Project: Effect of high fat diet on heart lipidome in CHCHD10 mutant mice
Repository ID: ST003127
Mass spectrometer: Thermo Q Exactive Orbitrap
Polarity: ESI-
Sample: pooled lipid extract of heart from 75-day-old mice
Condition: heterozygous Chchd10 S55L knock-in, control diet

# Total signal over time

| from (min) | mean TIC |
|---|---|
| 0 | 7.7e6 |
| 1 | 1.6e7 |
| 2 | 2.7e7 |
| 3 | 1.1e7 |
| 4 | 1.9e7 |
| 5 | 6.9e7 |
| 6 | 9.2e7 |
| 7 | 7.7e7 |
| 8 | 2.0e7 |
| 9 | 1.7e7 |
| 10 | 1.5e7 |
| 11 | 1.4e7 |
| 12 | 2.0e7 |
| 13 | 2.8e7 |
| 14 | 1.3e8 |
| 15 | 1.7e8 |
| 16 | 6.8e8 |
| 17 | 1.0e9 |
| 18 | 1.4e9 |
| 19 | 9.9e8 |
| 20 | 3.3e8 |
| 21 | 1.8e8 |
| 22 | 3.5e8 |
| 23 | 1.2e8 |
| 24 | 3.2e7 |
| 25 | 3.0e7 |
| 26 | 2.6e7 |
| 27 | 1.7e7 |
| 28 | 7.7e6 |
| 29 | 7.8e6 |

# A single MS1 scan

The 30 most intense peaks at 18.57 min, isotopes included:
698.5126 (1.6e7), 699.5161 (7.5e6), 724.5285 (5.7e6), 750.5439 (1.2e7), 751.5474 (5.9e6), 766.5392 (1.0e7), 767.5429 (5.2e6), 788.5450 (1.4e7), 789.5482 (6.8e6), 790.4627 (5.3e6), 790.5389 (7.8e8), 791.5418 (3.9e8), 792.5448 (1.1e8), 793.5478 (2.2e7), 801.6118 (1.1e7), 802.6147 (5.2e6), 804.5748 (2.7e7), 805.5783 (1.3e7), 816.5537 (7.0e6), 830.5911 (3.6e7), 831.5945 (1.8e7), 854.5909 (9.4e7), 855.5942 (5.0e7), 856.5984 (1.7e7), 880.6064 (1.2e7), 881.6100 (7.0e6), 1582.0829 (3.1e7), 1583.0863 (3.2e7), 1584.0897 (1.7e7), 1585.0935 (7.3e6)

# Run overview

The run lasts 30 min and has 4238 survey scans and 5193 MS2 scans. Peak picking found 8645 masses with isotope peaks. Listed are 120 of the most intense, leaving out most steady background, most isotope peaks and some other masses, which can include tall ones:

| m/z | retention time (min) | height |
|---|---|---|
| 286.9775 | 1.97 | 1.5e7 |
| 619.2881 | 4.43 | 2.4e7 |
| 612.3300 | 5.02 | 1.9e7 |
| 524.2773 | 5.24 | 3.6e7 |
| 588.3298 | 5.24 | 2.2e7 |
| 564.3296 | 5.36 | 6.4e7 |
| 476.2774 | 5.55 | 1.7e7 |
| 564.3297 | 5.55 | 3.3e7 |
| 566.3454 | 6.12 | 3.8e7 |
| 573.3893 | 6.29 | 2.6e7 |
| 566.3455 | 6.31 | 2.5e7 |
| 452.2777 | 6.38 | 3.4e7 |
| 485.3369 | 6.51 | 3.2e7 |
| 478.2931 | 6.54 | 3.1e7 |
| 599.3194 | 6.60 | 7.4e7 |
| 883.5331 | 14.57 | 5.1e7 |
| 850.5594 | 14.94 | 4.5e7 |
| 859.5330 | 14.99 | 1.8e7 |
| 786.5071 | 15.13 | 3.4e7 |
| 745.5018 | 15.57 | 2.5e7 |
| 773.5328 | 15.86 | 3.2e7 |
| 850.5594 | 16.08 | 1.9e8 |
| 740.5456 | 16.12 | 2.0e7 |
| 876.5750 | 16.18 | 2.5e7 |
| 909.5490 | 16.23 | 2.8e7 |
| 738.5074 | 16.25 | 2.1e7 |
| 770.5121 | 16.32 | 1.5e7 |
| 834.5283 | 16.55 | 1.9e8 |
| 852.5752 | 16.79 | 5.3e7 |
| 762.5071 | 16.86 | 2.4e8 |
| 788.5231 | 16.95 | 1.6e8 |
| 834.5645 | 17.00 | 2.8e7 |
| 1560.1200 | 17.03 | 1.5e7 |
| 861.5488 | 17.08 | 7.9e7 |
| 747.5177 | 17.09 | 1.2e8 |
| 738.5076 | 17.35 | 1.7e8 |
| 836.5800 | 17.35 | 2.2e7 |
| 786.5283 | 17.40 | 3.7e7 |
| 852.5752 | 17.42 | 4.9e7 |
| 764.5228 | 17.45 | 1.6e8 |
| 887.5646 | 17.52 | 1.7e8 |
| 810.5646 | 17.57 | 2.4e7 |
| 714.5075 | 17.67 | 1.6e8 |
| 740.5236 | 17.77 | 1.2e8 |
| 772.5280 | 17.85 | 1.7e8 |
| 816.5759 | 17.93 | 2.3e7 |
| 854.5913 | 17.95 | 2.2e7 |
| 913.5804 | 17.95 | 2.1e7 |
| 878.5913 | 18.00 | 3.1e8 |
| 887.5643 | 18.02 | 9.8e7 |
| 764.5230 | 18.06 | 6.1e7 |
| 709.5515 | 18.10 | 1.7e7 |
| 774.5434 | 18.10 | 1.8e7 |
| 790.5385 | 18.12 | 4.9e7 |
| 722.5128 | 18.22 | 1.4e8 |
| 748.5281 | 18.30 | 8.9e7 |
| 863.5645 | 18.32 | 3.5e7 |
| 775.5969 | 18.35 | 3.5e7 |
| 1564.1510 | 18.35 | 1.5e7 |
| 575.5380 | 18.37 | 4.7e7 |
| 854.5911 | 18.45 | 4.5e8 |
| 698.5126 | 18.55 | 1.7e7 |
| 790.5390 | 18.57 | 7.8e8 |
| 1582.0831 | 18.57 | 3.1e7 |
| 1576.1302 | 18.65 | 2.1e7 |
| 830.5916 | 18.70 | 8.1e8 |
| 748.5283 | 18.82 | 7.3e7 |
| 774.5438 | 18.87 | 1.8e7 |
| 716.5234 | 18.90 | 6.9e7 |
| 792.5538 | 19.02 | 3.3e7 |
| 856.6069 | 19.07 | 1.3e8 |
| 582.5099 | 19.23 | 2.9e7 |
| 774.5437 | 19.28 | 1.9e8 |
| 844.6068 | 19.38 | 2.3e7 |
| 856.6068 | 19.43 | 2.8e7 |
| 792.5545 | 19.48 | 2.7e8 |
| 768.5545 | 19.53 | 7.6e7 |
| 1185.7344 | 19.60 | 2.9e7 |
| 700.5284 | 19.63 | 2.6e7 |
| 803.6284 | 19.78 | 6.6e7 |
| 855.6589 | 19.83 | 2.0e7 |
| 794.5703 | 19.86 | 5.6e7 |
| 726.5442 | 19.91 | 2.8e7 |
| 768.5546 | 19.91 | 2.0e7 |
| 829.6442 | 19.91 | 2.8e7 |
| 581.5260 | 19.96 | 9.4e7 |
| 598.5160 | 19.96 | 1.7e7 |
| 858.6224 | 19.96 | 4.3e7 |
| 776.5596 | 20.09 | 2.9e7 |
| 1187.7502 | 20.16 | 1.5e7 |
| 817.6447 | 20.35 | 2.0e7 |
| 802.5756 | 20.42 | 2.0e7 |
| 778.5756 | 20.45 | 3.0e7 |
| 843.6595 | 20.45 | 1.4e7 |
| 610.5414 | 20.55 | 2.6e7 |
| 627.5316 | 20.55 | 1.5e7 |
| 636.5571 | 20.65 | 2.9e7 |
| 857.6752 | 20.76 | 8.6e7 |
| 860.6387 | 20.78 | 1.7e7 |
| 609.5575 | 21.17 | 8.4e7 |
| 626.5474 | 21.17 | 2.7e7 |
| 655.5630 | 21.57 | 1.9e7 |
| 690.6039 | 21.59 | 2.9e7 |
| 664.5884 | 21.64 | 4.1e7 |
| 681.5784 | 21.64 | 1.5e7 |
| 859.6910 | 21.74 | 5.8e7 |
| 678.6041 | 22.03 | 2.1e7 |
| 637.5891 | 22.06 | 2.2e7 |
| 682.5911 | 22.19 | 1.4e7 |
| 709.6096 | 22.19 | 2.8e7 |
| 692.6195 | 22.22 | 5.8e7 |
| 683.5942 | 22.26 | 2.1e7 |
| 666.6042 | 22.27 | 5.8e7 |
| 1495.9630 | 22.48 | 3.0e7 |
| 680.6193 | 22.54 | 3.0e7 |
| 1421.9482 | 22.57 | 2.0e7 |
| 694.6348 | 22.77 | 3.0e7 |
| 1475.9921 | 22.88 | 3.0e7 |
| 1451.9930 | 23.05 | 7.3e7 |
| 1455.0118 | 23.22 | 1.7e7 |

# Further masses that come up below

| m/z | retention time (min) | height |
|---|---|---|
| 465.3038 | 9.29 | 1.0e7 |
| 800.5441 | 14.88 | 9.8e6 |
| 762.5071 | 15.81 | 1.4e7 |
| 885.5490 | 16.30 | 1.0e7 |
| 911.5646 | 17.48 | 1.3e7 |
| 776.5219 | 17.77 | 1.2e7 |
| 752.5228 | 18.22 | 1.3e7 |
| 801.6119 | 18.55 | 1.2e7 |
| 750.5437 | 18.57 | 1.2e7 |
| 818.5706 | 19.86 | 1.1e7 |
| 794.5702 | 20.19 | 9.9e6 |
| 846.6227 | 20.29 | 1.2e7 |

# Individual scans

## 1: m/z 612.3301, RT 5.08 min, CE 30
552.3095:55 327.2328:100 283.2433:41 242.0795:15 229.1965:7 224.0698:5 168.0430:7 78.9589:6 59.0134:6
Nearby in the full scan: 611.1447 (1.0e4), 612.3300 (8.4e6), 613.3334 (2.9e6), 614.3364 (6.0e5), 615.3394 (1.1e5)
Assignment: [M+HCOO]- of LPC 22:6, C30H50NO7P (rule-based lipid annotation).
Peak assignments: m/z 59.0134 C2H3O2-; m/z 78.9589 O3P-; m/z 168.0430 C4H11NO4P-; m/z 224.0698 C7H15NO5P-; m/z 229.1965 C17H25-; m/z 242.0795 C7H17NO6P-; m/z 283.2433 C21H31-; m/z 327.2328 C22H31O2-; m/z 552.3095 C29H47NO7P-

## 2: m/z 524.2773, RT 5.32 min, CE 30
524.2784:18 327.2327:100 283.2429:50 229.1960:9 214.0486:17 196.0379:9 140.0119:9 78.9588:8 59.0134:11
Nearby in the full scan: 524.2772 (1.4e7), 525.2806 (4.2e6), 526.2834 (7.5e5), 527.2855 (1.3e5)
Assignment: [M-H]- of LPE 22:6, C27H44NO7P (rule-based lipid annotation).
Peak assignments: m/z 59.0134 C2H3O2-; m/z 78.9588 O3P-; m/z 140.0119 C2H7NO4P-; m/z 196.0379 C5H11NO5P-; m/z 214.0486 C5H13NO6P-; m/z 229.1960 C17H25-; m/z 283.2429 C21H31-; m/z 327.2327 C22H31O2-; m/z 524.2784 C27H43NO7P- (precursor)

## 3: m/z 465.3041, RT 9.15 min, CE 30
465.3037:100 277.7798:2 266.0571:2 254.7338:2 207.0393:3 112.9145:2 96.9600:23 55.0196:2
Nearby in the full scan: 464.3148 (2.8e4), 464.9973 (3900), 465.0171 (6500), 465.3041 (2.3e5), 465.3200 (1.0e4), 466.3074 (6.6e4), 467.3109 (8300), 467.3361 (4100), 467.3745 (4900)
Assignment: Tentatively cholesterol sulfate, CC(C)CCCC(C)C1CCC2C3CC=C4CC(OS(=O)(=O)O)CCC4(C)C3CCC12C or a related isomer (C27H46O4S, [M-H]-). Estimated probability 0.66.
Peak assignments: m/z 55.0196 C3H3O-; m/z 96.9600 HO4S-; m/z 465.3037 C27H45O4S- (precursor)
Possible structures for C27H46O4S [M-H]- (probability): cholesterol sulfate, CC(C)CCCC(C)C1CCC2C3CC=C4CC(OS(=O)(=O)O)CCC4(C)C3CCC12C: 48%; CC(CCC(C)(C)C)C1CCC2C3CC=C4CC(OS(=O)(=O)O)CCC4(C)C3CCC12C: 6%; CC(C)CCCC(C)C1CC2C3CC=C4CC(OS(=O)(=O)O)CCC4(C)C3CCC2(C)C1: 4%; 5a-cholest-7-en-3b-ol sulfate, CC(C)CCCC(C)C1CCC2C3=CCC4CC(OS(=O)(=O)O)CCC4(C)C3CCC21C: 4%; something else: 38%

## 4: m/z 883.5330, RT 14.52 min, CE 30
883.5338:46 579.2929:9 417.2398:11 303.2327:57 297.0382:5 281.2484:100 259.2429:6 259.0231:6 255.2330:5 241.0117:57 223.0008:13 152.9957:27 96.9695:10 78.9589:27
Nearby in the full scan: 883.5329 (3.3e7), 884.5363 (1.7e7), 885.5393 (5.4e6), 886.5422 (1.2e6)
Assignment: Level 3: PI 18:1_20:4 | C47H81O13P | [M-H]-.
Peak assignments: m/z 78.9589 O3P-; m/z 96.9695 H2O4P-; m/z 152.9957 C3H6O5P-; m/z 223.0008 C6H8O7P-; m/z 241.0117 C6H10O8P-; m/z 255.2330 C16H31O2-; m/z 259.0231 C6H12O9P-; m/z 259.2429 C19H31-; m/z 281.2484 C18H33O2-; m/z 297.0382 C9H14O9P-; m/z 303.2327 C20H31O2-; m/z 417.2398 C21H38O6P-; m/z 579.2929 C27H48O11P-; m/z 883.5338 C47H80O13P- (precursor)

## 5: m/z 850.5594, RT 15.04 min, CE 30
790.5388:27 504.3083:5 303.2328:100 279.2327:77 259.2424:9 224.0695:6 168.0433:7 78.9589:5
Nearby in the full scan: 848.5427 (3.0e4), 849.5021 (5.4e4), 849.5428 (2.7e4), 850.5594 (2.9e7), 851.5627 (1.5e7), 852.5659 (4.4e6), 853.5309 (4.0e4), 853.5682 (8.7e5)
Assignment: [M+HCOO]- of PC 18:2_20:4, C46H80NO8P (rule-based lipid annotation). Double-bond positions are not determined.
Peak assignments: m/z 78.9589 O3P-; m/z 168.0433 C4H11NO4P-; m/z 224.0695 C7H15NO5P-; m/z 259.2424 C19H31-; m/z 279.2327 C18H31O2-; m/z 303.2328 C20H31O2-; m/z 504.3083 C25H47NO7P-; m/z 790.5388 C45H77NO8P-

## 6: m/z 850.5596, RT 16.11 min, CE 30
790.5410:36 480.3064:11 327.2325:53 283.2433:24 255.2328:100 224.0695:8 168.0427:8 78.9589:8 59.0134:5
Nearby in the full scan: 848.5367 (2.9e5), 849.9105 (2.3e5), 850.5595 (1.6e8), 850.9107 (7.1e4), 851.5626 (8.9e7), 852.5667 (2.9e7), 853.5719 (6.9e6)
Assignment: Lipid: PC 16:0_22:6 (C46H80NO8P, [M+HCOO]-).
Peak assignments: m/z 59.0134 C2H3O2-; m/z 78.9589 O3P-; m/z 168.0427 C4H11NO4P-; m/z 224.0695 C7H15NO5P-; m/z 255.2328 C16H31O2-; m/z 283.2433 C21H31-; m/z 327.2325 C22H31O2-; m/z 790.5410 C45H77NO8P-

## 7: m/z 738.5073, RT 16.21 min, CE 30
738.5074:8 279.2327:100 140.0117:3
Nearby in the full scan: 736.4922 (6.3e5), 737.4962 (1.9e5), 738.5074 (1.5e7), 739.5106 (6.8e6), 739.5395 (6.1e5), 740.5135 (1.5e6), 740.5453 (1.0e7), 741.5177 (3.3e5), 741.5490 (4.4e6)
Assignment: The fragments point to phosphatidylethanolamine: PE 18:2_18:2, C41H74NO8P, [M-H]-.
Peak assignments: m/z 279.2327 C18H31O2-; m/z 738.5074 C41H73NO8P- (precursor)

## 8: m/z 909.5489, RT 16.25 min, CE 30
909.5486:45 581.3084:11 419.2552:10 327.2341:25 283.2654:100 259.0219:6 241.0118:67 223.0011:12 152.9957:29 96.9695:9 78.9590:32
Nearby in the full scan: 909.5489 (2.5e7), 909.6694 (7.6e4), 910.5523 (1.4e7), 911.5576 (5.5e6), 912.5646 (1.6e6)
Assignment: [M-H]- of PI 18:0_22:6, C49H83O13P (rule-based lipid annotation).
Peak assignments: m/z 78.9590 O3P-; m/z 96.9695 H2O4P-; m/z 152.9957 C3H6O5P-; m/z 223.0011 C6H8O7P-; m/z 241.0118 C6H10O8P-; m/z 259.0219 C6H12O9P-; m/z 419.2552 C21H40O6P-; m/z 581.3084 C27H50O11P-; m/z 909.5486 C49H82O13P- (precursor)

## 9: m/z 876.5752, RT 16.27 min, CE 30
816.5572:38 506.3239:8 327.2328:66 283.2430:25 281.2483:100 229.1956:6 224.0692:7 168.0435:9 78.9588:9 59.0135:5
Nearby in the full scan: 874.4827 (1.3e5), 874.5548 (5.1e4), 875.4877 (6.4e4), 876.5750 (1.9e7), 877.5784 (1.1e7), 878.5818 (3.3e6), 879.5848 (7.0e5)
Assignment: PC 18:1_22:6, C48H82NO8P, [M+HCOO]-; phosphatidylcholine by its class-specific fragments. Chain lengths come from the fragments; sn-positions and double-bond positions are open.
Peak assignments: m/z 59.0135 C2H3O2-; m/z 78.9588 O3P-; m/z 168.0435 C4H11NO4P-; m/z 224.0692 C7H15NO5P-; m/z 229.1956 C17H25-; m/z 281.2483 C18H33O2-; m/z 283.2430 C21H31-; m/z 327.2328 C22H31O2-; m/z 506.3239 C25H49NO7P-

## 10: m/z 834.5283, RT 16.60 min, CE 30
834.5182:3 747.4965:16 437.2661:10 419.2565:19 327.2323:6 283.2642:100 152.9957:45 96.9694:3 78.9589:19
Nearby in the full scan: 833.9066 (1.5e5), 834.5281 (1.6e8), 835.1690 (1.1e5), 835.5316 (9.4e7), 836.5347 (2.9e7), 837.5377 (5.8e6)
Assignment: Fragments are those of a phosphatidylserine. Mass fits PS 18:0_22:6, C46H78NO10P, as [M-H]-.
Peak assignments: m/z 78.9589 O3P-; m/z 152.9957 C3H6O5P-; m/z 283.2642 C18H35O2-; m/z 327.2323 C22H31O2-; m/z 419.2565 C21H40O6P-; m/z 437.2661 C21H42O7P-; m/z 747.4965 C43H72O8P-

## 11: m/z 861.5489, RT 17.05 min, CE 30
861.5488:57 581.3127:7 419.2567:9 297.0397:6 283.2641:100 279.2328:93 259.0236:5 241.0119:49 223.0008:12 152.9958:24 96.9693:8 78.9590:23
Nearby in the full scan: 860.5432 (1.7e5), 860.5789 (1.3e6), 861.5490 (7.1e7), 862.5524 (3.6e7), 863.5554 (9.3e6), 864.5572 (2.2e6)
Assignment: Level 3: PI 18:0_18:2 | C45H83O13P | [M-H]-.
Peak assignments: m/z 78.9590 O3P-; m/z 96.9693 H2O4P-; m/z 152.9958 C3H6O5P-; m/z 223.0008 C6H8O7P-; m/z 241.0119 C6H10O8P-; m/z 279.2328 C18H31O2-; m/z 283.2641 C18H35O2-; m/z 297.0397 C16H9O6-; m/z 419.2567 C21H40O6P-; m/z 861.5488 C45H82O13P- (precursor)

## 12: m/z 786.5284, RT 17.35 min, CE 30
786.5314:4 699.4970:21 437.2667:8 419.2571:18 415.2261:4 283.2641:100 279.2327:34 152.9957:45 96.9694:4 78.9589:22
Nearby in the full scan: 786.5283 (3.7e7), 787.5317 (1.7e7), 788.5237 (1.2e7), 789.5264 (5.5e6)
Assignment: Fragments are those of a phosphatidylserine. Mass fits PS 18:0_18:2, C42H78NO10P, as [M-H]-.
Peak assignments: m/z 78.9589 O3P-; m/z 152.9957 C3H6O5P-; m/z 279.2327 C18H31O2-; m/z 283.2641 C18H35O2-; m/z 419.2571 C21H40O6P-; m/z 437.2667 C21H42O7P-; m/z 699.4970 C39H72O8P-; m/z 786.5314 C42H77NO10P- (precursor)

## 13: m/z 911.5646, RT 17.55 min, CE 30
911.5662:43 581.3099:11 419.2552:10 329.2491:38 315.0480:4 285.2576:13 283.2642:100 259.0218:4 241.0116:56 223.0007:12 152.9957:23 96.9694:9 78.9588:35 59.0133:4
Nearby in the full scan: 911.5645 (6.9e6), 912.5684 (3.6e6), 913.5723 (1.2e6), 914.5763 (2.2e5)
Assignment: Lipid: PI 18:0_22:5 (C49H85O13P, [M-H]-).
Peak assignments: m/z 78.9588 O3P-; m/z 96.9694 H2O4P-; m/z 152.9957 C3H6O5P-; m/z 223.0007 C6H8O7P-; m/z 241.0116 C6H10O8P-; m/z 283.2642 C18H35O2-; m/z 285.2576 C21H33-; m/z 329.2491 C22H33O2-; m/z 419.2552 C21H40O6P-; m/z 581.3099 C27H50O11P-; m/z 911.5662 C49H84O13P- (precursor)

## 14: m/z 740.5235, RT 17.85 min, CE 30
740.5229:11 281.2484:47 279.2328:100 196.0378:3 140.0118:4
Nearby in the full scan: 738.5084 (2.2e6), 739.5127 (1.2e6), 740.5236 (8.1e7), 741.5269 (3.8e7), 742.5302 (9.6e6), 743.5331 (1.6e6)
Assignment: Lipid: PE 18:1_18:2 (C41H76NO8P, [M-H]-).
Peak assignments: m/z 140.0118 C2H7NO4P-; m/z 279.2328 C18H31O2-; m/z 281.2484 C18H33O2-; m/z 740.5229 C41H75NO8P- (precursor)

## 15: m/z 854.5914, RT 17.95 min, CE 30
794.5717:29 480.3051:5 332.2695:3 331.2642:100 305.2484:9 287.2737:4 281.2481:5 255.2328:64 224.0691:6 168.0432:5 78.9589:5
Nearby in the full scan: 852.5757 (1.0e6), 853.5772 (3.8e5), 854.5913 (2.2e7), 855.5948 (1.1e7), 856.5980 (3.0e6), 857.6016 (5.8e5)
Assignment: Level 3: PC 16:0_22:4 | C46H84NO8P | [M+HCOO]-.
Peak assignments: m/z 78.9589 O3P-; m/z 168.0432 C4H11NO4P-; m/z 224.0691 C7H15NO5P-; m/z 255.2328 C16H31O2-; m/z 281.2481 C18H33O2-; m/z 305.2484 C20H33O2-; m/z 331.2642 C22H35O2-; m/z 794.5717 C45H81NO8P-

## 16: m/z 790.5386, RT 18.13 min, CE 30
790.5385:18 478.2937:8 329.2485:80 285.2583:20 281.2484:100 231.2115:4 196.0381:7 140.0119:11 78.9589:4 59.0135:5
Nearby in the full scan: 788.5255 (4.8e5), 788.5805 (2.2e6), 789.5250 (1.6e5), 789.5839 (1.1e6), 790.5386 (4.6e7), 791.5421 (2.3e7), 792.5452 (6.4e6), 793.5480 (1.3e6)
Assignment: The fragments point to phosphatidylethanolamine: PE 18:1_22:5, C45H78NO8P, [M-H]-. Chain lengths come from the fragments; sn-positions and double-bond positions are open.
Peak assignments: m/z 59.0135 C2H3O2-; m/z 78.9589 O3P-; m/z 140.0119 C2H7NO4P-; m/z 196.0381 C5H11NO5P-; m/z 231.2115 C17H27-; m/z 281.2484 C18H33O2-; m/z 285.2583 C21H33-; m/z 329.2485 C22H33O2-; m/z 478.2937 C23H45NO7P-; m/z 790.5385 C45H77NO8P- (precursor)

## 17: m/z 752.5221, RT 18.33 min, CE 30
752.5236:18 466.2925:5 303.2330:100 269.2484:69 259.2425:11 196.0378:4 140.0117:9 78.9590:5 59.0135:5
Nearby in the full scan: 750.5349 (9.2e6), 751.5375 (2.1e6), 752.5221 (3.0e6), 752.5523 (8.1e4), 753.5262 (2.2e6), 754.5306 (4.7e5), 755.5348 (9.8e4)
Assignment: Fragments are those of a phosphatidylethanolamine. Mass fits PE 17:0_20:4, C42H76NO8P, as [M-H]-.
Peak assignments: m/z 59.0135 C2H3O2-; m/z 78.9590 O3P-; m/z 140.0117 C2H7NO4P-; m/z 196.0378 C5H11NO5P-; m/z 259.2425 C19H31-; m/z 269.2484 C17H33O2-; m/z 303.2330 C20H31O2-; m/z 466.2925 C22H45NO7P-; m/z 752.5236 C42H75NO8P- (precursor)

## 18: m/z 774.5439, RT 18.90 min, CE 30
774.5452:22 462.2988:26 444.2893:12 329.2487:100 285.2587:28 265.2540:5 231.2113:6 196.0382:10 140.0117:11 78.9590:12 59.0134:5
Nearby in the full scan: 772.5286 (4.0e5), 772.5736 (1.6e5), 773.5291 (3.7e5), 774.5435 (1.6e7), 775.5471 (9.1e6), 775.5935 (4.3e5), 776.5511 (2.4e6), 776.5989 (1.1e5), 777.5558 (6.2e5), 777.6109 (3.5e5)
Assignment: Tentatively the lipid PE O-40:7 (C45H78NO7P, [M-H]-). Estimated probability 0.54.
Peak assignments: m/z 59.0134 C2H3O2-; m/z 78.9590 O3P-; m/z 140.0117 C2H7NO4P-; m/z 196.0382 C5H11NO5P-; m/z 231.2113 C17H27-; m/z 265.2540 C18H33O-; m/z 285.2587 C21H33-; m/z 329.2487 C22H33O2-; m/z 444.2893 C23H43NO5P-; m/z 462.2988 C23H45NO6P-; m/z 774.5452 C45H77NO7P- (precursor)

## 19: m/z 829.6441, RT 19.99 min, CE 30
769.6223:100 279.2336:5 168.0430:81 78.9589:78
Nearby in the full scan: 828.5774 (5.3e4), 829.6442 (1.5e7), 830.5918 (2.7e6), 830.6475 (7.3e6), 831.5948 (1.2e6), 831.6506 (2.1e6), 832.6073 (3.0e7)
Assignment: sphingomyelin; SM 40:2;O2; C45H89N2O6P; [M+HCOO]-.
Peak assignments: m/z 78.9589 O3P-; m/z 168.0430 C4H11NO4P-; m/z 279.2336 C18H31O2-; m/z 769.6223 C44H86N2O6P-

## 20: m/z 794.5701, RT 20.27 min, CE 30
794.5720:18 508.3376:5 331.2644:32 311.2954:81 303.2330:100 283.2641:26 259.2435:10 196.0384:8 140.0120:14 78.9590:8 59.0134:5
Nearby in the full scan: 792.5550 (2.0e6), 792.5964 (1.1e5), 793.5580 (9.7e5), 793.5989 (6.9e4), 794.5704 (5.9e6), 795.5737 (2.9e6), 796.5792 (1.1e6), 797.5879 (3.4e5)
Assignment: phosphatidylethanolamine; PE 20:0_20:4; C45H82NO8P; [M-H]-.
Peak assignments: m/z 59.0134 C2H3O2-; m/z 78.9590 O3P-; m/z 140.0120 C2H7NO4P-; m/z 196.0384 C5H11NO5P-; m/z 259.2435 C19H31-; m/z 283.2641 C18H35O2-; m/z 303.2330 C20H31O2-; m/z 311.2954 C20H39O2-; m/z 331.2644 C22H35O2-; m/z 794.5720 C45H81NO8P- (precursor)

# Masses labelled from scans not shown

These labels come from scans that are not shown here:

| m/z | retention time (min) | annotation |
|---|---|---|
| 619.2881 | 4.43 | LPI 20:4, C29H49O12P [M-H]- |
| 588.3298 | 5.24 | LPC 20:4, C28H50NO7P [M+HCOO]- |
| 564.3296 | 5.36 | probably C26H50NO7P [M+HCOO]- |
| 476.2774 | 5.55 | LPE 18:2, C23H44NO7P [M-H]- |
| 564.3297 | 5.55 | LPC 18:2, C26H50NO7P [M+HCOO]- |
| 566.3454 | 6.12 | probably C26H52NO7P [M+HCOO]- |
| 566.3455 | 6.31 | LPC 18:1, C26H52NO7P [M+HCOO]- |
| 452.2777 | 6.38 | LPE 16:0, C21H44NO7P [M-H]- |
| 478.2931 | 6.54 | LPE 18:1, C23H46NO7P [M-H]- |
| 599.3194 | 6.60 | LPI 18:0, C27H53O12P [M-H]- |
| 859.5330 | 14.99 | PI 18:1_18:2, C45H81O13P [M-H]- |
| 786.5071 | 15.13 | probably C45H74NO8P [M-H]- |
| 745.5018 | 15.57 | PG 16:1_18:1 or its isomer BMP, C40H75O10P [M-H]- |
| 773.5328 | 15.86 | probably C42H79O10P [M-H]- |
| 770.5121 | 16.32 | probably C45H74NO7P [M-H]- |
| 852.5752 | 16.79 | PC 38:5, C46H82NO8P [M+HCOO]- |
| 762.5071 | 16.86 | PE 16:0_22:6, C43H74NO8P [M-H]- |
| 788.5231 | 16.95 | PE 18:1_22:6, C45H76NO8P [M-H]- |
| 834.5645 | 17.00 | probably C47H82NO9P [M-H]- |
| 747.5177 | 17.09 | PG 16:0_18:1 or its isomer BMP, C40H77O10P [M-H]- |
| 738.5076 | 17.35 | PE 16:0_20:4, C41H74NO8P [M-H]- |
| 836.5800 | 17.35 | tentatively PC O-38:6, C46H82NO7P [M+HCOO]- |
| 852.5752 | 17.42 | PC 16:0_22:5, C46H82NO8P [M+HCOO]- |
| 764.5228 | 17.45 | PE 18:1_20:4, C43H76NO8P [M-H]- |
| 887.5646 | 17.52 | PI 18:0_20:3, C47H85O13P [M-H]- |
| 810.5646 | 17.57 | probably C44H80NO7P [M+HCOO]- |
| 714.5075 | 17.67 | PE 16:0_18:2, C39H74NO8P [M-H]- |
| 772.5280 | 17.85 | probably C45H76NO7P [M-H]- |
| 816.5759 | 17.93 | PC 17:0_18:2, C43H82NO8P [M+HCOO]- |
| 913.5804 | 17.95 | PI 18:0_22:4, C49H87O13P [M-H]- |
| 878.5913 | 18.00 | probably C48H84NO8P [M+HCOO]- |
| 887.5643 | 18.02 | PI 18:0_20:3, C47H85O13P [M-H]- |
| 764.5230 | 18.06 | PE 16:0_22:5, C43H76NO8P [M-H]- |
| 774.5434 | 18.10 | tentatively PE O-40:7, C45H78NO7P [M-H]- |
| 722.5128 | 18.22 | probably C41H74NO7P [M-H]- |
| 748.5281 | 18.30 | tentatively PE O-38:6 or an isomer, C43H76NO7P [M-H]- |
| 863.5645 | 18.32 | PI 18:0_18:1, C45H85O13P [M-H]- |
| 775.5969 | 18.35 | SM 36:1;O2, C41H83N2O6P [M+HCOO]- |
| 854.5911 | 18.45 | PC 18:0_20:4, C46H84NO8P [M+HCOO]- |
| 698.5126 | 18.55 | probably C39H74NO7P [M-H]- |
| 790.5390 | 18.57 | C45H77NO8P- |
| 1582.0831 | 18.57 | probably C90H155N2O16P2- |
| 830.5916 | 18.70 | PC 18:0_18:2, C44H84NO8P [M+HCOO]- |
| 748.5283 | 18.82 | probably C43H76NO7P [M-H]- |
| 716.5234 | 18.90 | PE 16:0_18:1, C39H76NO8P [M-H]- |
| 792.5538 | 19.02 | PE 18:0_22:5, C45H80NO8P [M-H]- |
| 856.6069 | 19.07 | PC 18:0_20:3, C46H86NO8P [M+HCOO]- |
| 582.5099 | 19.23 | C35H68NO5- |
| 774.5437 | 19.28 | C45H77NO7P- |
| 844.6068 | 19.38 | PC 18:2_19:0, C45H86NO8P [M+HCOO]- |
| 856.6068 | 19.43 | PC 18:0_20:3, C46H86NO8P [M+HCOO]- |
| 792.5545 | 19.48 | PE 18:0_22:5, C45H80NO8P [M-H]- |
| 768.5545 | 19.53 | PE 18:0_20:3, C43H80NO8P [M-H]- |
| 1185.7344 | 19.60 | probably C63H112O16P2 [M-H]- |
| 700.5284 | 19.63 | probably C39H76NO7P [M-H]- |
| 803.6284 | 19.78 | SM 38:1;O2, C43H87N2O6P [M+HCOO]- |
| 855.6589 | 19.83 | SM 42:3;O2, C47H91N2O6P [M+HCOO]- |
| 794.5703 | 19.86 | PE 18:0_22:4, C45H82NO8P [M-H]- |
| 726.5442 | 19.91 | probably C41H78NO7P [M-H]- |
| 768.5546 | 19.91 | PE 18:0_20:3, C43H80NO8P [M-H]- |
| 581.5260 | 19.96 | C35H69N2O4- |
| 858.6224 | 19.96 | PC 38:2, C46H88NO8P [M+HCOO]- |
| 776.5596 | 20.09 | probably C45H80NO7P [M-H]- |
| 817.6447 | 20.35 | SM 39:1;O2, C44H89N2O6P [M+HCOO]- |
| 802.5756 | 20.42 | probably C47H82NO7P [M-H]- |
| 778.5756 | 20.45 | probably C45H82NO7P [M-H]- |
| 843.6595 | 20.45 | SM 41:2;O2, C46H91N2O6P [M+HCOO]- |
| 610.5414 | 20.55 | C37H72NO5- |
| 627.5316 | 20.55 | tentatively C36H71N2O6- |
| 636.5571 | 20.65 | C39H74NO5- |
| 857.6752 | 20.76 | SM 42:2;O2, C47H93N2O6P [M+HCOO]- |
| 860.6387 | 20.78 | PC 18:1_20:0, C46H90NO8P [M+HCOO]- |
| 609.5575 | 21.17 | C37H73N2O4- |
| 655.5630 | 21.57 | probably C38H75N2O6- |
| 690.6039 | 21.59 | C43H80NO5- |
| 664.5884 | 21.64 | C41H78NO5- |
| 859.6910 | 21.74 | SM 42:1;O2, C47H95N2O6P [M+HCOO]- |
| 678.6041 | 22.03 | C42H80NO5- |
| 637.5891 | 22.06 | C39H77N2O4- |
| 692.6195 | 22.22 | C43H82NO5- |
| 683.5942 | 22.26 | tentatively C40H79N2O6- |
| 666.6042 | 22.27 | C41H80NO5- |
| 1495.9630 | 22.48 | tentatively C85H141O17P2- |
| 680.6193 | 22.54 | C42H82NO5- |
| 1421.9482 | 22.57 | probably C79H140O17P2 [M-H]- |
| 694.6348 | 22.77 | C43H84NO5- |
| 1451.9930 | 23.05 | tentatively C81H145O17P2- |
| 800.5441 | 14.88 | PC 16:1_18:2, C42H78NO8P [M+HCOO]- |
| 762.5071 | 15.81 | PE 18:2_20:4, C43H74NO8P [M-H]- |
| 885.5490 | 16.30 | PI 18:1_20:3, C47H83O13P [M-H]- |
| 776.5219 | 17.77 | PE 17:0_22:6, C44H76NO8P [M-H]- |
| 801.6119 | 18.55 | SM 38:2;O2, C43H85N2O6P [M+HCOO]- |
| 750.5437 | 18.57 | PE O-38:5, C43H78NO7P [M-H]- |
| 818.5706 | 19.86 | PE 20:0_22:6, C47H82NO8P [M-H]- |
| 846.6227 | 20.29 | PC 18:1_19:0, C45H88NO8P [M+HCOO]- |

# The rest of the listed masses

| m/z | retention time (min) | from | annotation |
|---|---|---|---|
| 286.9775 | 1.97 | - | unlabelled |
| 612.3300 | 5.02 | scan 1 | LPC 22:6, C30H50NO7P [M+HCOO]- |
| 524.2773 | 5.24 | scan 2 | LPE 22:6, C27H44NO7P [M-H]- |
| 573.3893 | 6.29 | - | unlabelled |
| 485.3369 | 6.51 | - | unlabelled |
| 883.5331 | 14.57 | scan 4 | PI 18:1_20:4, C47H81O13P [M-H]- |
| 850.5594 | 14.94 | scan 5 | PC 18:2_20:4, C46H80NO8P [M+HCOO]- |
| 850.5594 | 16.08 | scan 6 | PC 16:0_22:6, C46H80NO8P [M+HCOO]- |
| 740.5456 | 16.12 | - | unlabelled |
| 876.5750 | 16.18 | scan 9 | PC 18:1_22:6, C48H82NO8P [M+HCOO]- |
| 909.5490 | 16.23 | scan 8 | PI 18:0_22:6, C49H83O13P [M-H]- |
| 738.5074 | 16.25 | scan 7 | PE 18:2_18:2, C41H74NO8P [M-H]- |
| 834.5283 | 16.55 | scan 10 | PS 18:0_22:6, C46H78NO10P [M-H]- |
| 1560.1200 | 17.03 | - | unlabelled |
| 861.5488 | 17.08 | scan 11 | PI 18:0_18:2, C45H83O13P [M-H]- |
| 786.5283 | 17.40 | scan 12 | PS 18:0_18:2, C42H78NO10P [M-H]- |
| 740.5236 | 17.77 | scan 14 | PE 18:1_18:2, C41H76NO8P [M-H]- |
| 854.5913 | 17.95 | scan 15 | PC 16:0_22:4, C46H84NO8P [M+HCOO]- |
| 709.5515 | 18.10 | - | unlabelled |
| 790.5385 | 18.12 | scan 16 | PE 18:1_22:5, C45H78NO8P [M-H]- |
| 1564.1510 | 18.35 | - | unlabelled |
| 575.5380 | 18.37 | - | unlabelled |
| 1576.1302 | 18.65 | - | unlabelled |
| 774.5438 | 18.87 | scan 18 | tentatively PE O-40:7, C45H78NO7P [M-H]- |
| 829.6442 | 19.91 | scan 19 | SM 40:2;O2, C45H89N2O6P [M+HCOO]- |
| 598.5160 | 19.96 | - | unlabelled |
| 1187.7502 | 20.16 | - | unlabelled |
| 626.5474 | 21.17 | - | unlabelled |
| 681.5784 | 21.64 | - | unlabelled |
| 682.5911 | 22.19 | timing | probably [M+Cl]- of the molecule that gives 692.6195 (C42H81NO3) |
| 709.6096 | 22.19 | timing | probably [M+NO3]- of the molecule that gives 692.6195 (C42H81NO3) |
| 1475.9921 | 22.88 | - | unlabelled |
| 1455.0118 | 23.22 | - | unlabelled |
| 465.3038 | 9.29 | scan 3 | tentatively cholesterol sulfate or an isomer, C27H46O4S [M-H]- |
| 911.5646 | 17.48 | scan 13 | PI 18:0_22:5, C49H85O13P [M-H]- |
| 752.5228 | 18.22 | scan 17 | PE 17:0_20:4, C42H76NO8P [M-H]- |
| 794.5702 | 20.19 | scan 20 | PE 20:0_20:4, C45H82NO8P [M-H]- |

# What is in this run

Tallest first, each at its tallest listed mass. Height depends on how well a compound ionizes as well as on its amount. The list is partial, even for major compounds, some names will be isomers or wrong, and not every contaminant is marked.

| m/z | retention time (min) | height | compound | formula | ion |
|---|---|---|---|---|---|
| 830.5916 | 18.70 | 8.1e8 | PC 18:0_18:2 | C44H84NO8P | [M+HCOO]- |
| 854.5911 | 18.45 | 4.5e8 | PC 18:0_20:4 | C46H84NO8P | [M+HCOO]- |
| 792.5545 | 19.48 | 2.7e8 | PE 18:0_22:5 | C45H80NO8P | [M-H]- |
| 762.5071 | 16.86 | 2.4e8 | PE 16:0_22:6 | C43H74NO8P | [M-H]- |
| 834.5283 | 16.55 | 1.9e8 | PS 18:0_22:6 | C46H78NO10P | [M-H]- |
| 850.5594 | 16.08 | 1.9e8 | PC 16:0_22:6 | C46H80NO8P | [M+HCOO]- |
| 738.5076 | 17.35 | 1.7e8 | PE 16:0_20:4 | C41H74NO8P | [M-H]- |
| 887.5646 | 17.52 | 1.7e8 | PI 18:0_20:3 | C47H85O13P | [M-H]- |
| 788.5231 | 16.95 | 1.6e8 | PE 18:1_22:6 | C45H76NO8P | [M-H]- |
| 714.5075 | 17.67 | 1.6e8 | PE 16:0_18:2 | C39H74NO8P | [M-H]- |
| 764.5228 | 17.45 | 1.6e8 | PE 18:1_20:4 | C43H76NO8P | [M-H]- |
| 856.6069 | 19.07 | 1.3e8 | PC 18:0_20:3 | C46H86NO8P | [M+HCOO]- |
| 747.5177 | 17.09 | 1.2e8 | PG 16:0_18:1 or its isomer BMP | C40H77O10P | [M-H]- |
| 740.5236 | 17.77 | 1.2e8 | PE 18:1_18:2 | C41H76NO8P | [M-H]- |
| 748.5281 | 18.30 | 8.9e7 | tentatively PE O-38:6 or an isomer | C43H76NO7P | [M-H]- |
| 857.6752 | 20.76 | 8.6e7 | SM 42:2;O2 | C47H93N2O6P | [M+HCOO]- |
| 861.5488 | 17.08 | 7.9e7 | PI 18:0_18:2 | C45H83O13P | [M-H]- |
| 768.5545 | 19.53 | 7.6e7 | PE 18:0_20:3 | C43H80NO8P | [M-H]- |
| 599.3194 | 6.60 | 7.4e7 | LPI 18:0 | C27H53O12P | [M-H]- |
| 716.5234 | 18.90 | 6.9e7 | PE 16:0_18:1 | C39H76NO8P | [M-H]- |
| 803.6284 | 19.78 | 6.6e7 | SM 38:1;O2 | C43H87N2O6P | [M+HCOO]- |
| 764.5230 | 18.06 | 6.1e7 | PE 16:0_22:5 | C43H76NO8P | [M-H]- |
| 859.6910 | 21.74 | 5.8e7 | SM 42:1;O2 | C47H95N2O6P | [M+HCOO]- |
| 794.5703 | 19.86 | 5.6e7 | PE 18:0_22:4 | C45H82NO8P | [M-H]- |
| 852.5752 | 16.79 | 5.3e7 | PC 38:5 | C46H82NO8P | [M+HCOO]- |
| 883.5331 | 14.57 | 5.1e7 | PI 18:1_20:4 | C47H81O13P | [M-H]- |
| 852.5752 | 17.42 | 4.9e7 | PC 16:0_22:5 | C46H82NO8P | [M+HCOO]- |
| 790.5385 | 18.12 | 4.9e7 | PE 18:1_22:5 | C45H78NO8P | [M-H]- |
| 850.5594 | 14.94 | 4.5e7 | PC 18:2_20:4 | C46H80NO8P | [M+HCOO]- |
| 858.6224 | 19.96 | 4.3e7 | PC 38:2 | C46H88NO8P | [M+HCOO]- |
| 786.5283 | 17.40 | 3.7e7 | PS 18:0_18:2 | C42H78NO10P | [M-H]- |
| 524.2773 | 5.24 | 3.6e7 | LPE 22:6 | C27H44NO7P | [M-H]- |
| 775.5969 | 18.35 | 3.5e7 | SM 36:1;O2 | C41H83N2O6P | [M+HCOO]- |
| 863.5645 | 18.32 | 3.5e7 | PI 18:0_18:1 | C45H85O13P | [M-H]- |
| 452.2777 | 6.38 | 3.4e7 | LPE 16:0 | C21H44NO7P | [M-H]- |
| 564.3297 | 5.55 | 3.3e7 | LPC 18:2 | C26H50NO7P | [M+HCOO]- |
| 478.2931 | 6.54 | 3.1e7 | LPE 18:1 | C23H46NO7P | [M-H]- |
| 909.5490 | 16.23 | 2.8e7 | PI 18:0_22:6 | C49H83O13P | [M-H]- |
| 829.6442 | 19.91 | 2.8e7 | SM 40:2;O2 | C45H89N2O6P | [M+HCOO]- |
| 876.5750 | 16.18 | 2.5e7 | PC 18:1_22:6 | C48H82NO8P | [M+HCOO]- |
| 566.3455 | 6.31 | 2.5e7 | LPC 18:1 | C26H52NO7P | [M+HCOO]- |
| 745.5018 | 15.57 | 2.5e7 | PG 16:1_18:1 or its isomer BMP | C40H75O10P | [M-H]- |
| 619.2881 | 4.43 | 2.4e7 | LPI 20:4 | C29H49O12P | [M-H]- |
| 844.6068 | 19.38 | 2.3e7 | PC 18:2_19:0 | C45H86NO8P | [M+HCOO]- |
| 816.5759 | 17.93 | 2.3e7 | PC 17:0_18:2 | C43H82NO8P | [M+HCOO]- |
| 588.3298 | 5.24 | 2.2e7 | LPC 20:4 | C28H50NO7P | [M+HCOO]- |
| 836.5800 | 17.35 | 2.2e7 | tentatively PC O-38:6 | C46H82NO7P | [M+HCOO]- |
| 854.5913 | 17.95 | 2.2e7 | PC 16:0_22:4 | C46H84NO8P | [M+HCOO]- |
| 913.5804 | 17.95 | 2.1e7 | PI 18:0_22:4 | C49H87O13P | [M-H]- |
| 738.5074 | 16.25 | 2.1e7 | PE 18:2_18:2 | C41H74NO8P | [M-H]- |
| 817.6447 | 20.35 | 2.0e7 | SM 39:1;O2 | C44H89N2O6P | [M+HCOO]- |
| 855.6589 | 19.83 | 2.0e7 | SM 42:3;O2 | C47H91N2O6P | [M+HCOO]- |
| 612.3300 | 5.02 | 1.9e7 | LPC 22:6 | C30H50NO7P | [M+HCOO]- |
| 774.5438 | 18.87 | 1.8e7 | tentatively PE O-40:7 | C45H78NO7P | [M-H]- |
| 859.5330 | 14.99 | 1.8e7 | PI 18:1_18:2 | C45H81O13P | [M-H]- |
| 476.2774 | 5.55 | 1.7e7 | LPE 18:2 | C23H44NO7P | [M-H]- |
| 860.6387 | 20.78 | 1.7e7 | PC 18:1_20:0 | C46H90NO8P | [M+HCOO]- |
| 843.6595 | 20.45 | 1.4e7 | SM 41:2;O2 | C46H91N2O6P | [M+HCOO]- |
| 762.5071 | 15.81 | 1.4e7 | PE 18:2_20:4 | C43H74NO8P | [M-H]- |
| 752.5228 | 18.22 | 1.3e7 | PE 17:0_20:4 | C42H76NO8P | [M-H]- |
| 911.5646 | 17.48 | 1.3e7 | PI 18:0_22:5 | C49H85O13P | [M-H]- |
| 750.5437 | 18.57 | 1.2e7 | PE O-38:5 | C43H78NO7P | [M-H]- |
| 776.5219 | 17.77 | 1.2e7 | PE 17:0_22:6 | C44H76NO8P | [M-H]- |
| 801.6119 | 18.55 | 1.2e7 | SM 38:2;O2 | C43H85N2O6P | [M+HCOO]- |
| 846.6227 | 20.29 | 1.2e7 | PC 18:1_19:0 | C45H88NO8P | [M+HCOO]- |
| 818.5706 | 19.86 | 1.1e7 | PE 20:0_22:6 | C47H82NO8P | [M-H]- |
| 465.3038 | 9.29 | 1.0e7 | tentatively cholesterol sulfate or an isomer | C27H46O4S | [M-H]- |
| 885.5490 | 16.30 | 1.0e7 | PI 18:1_20:3 | C47H83O13P | [M-H]- |
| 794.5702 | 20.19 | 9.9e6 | PE 20:0_20:4 | C45H82NO8P | [M-H]- |
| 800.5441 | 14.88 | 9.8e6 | PC 16:1_18:2 | C42H78NO8P | [M+HCOO]- |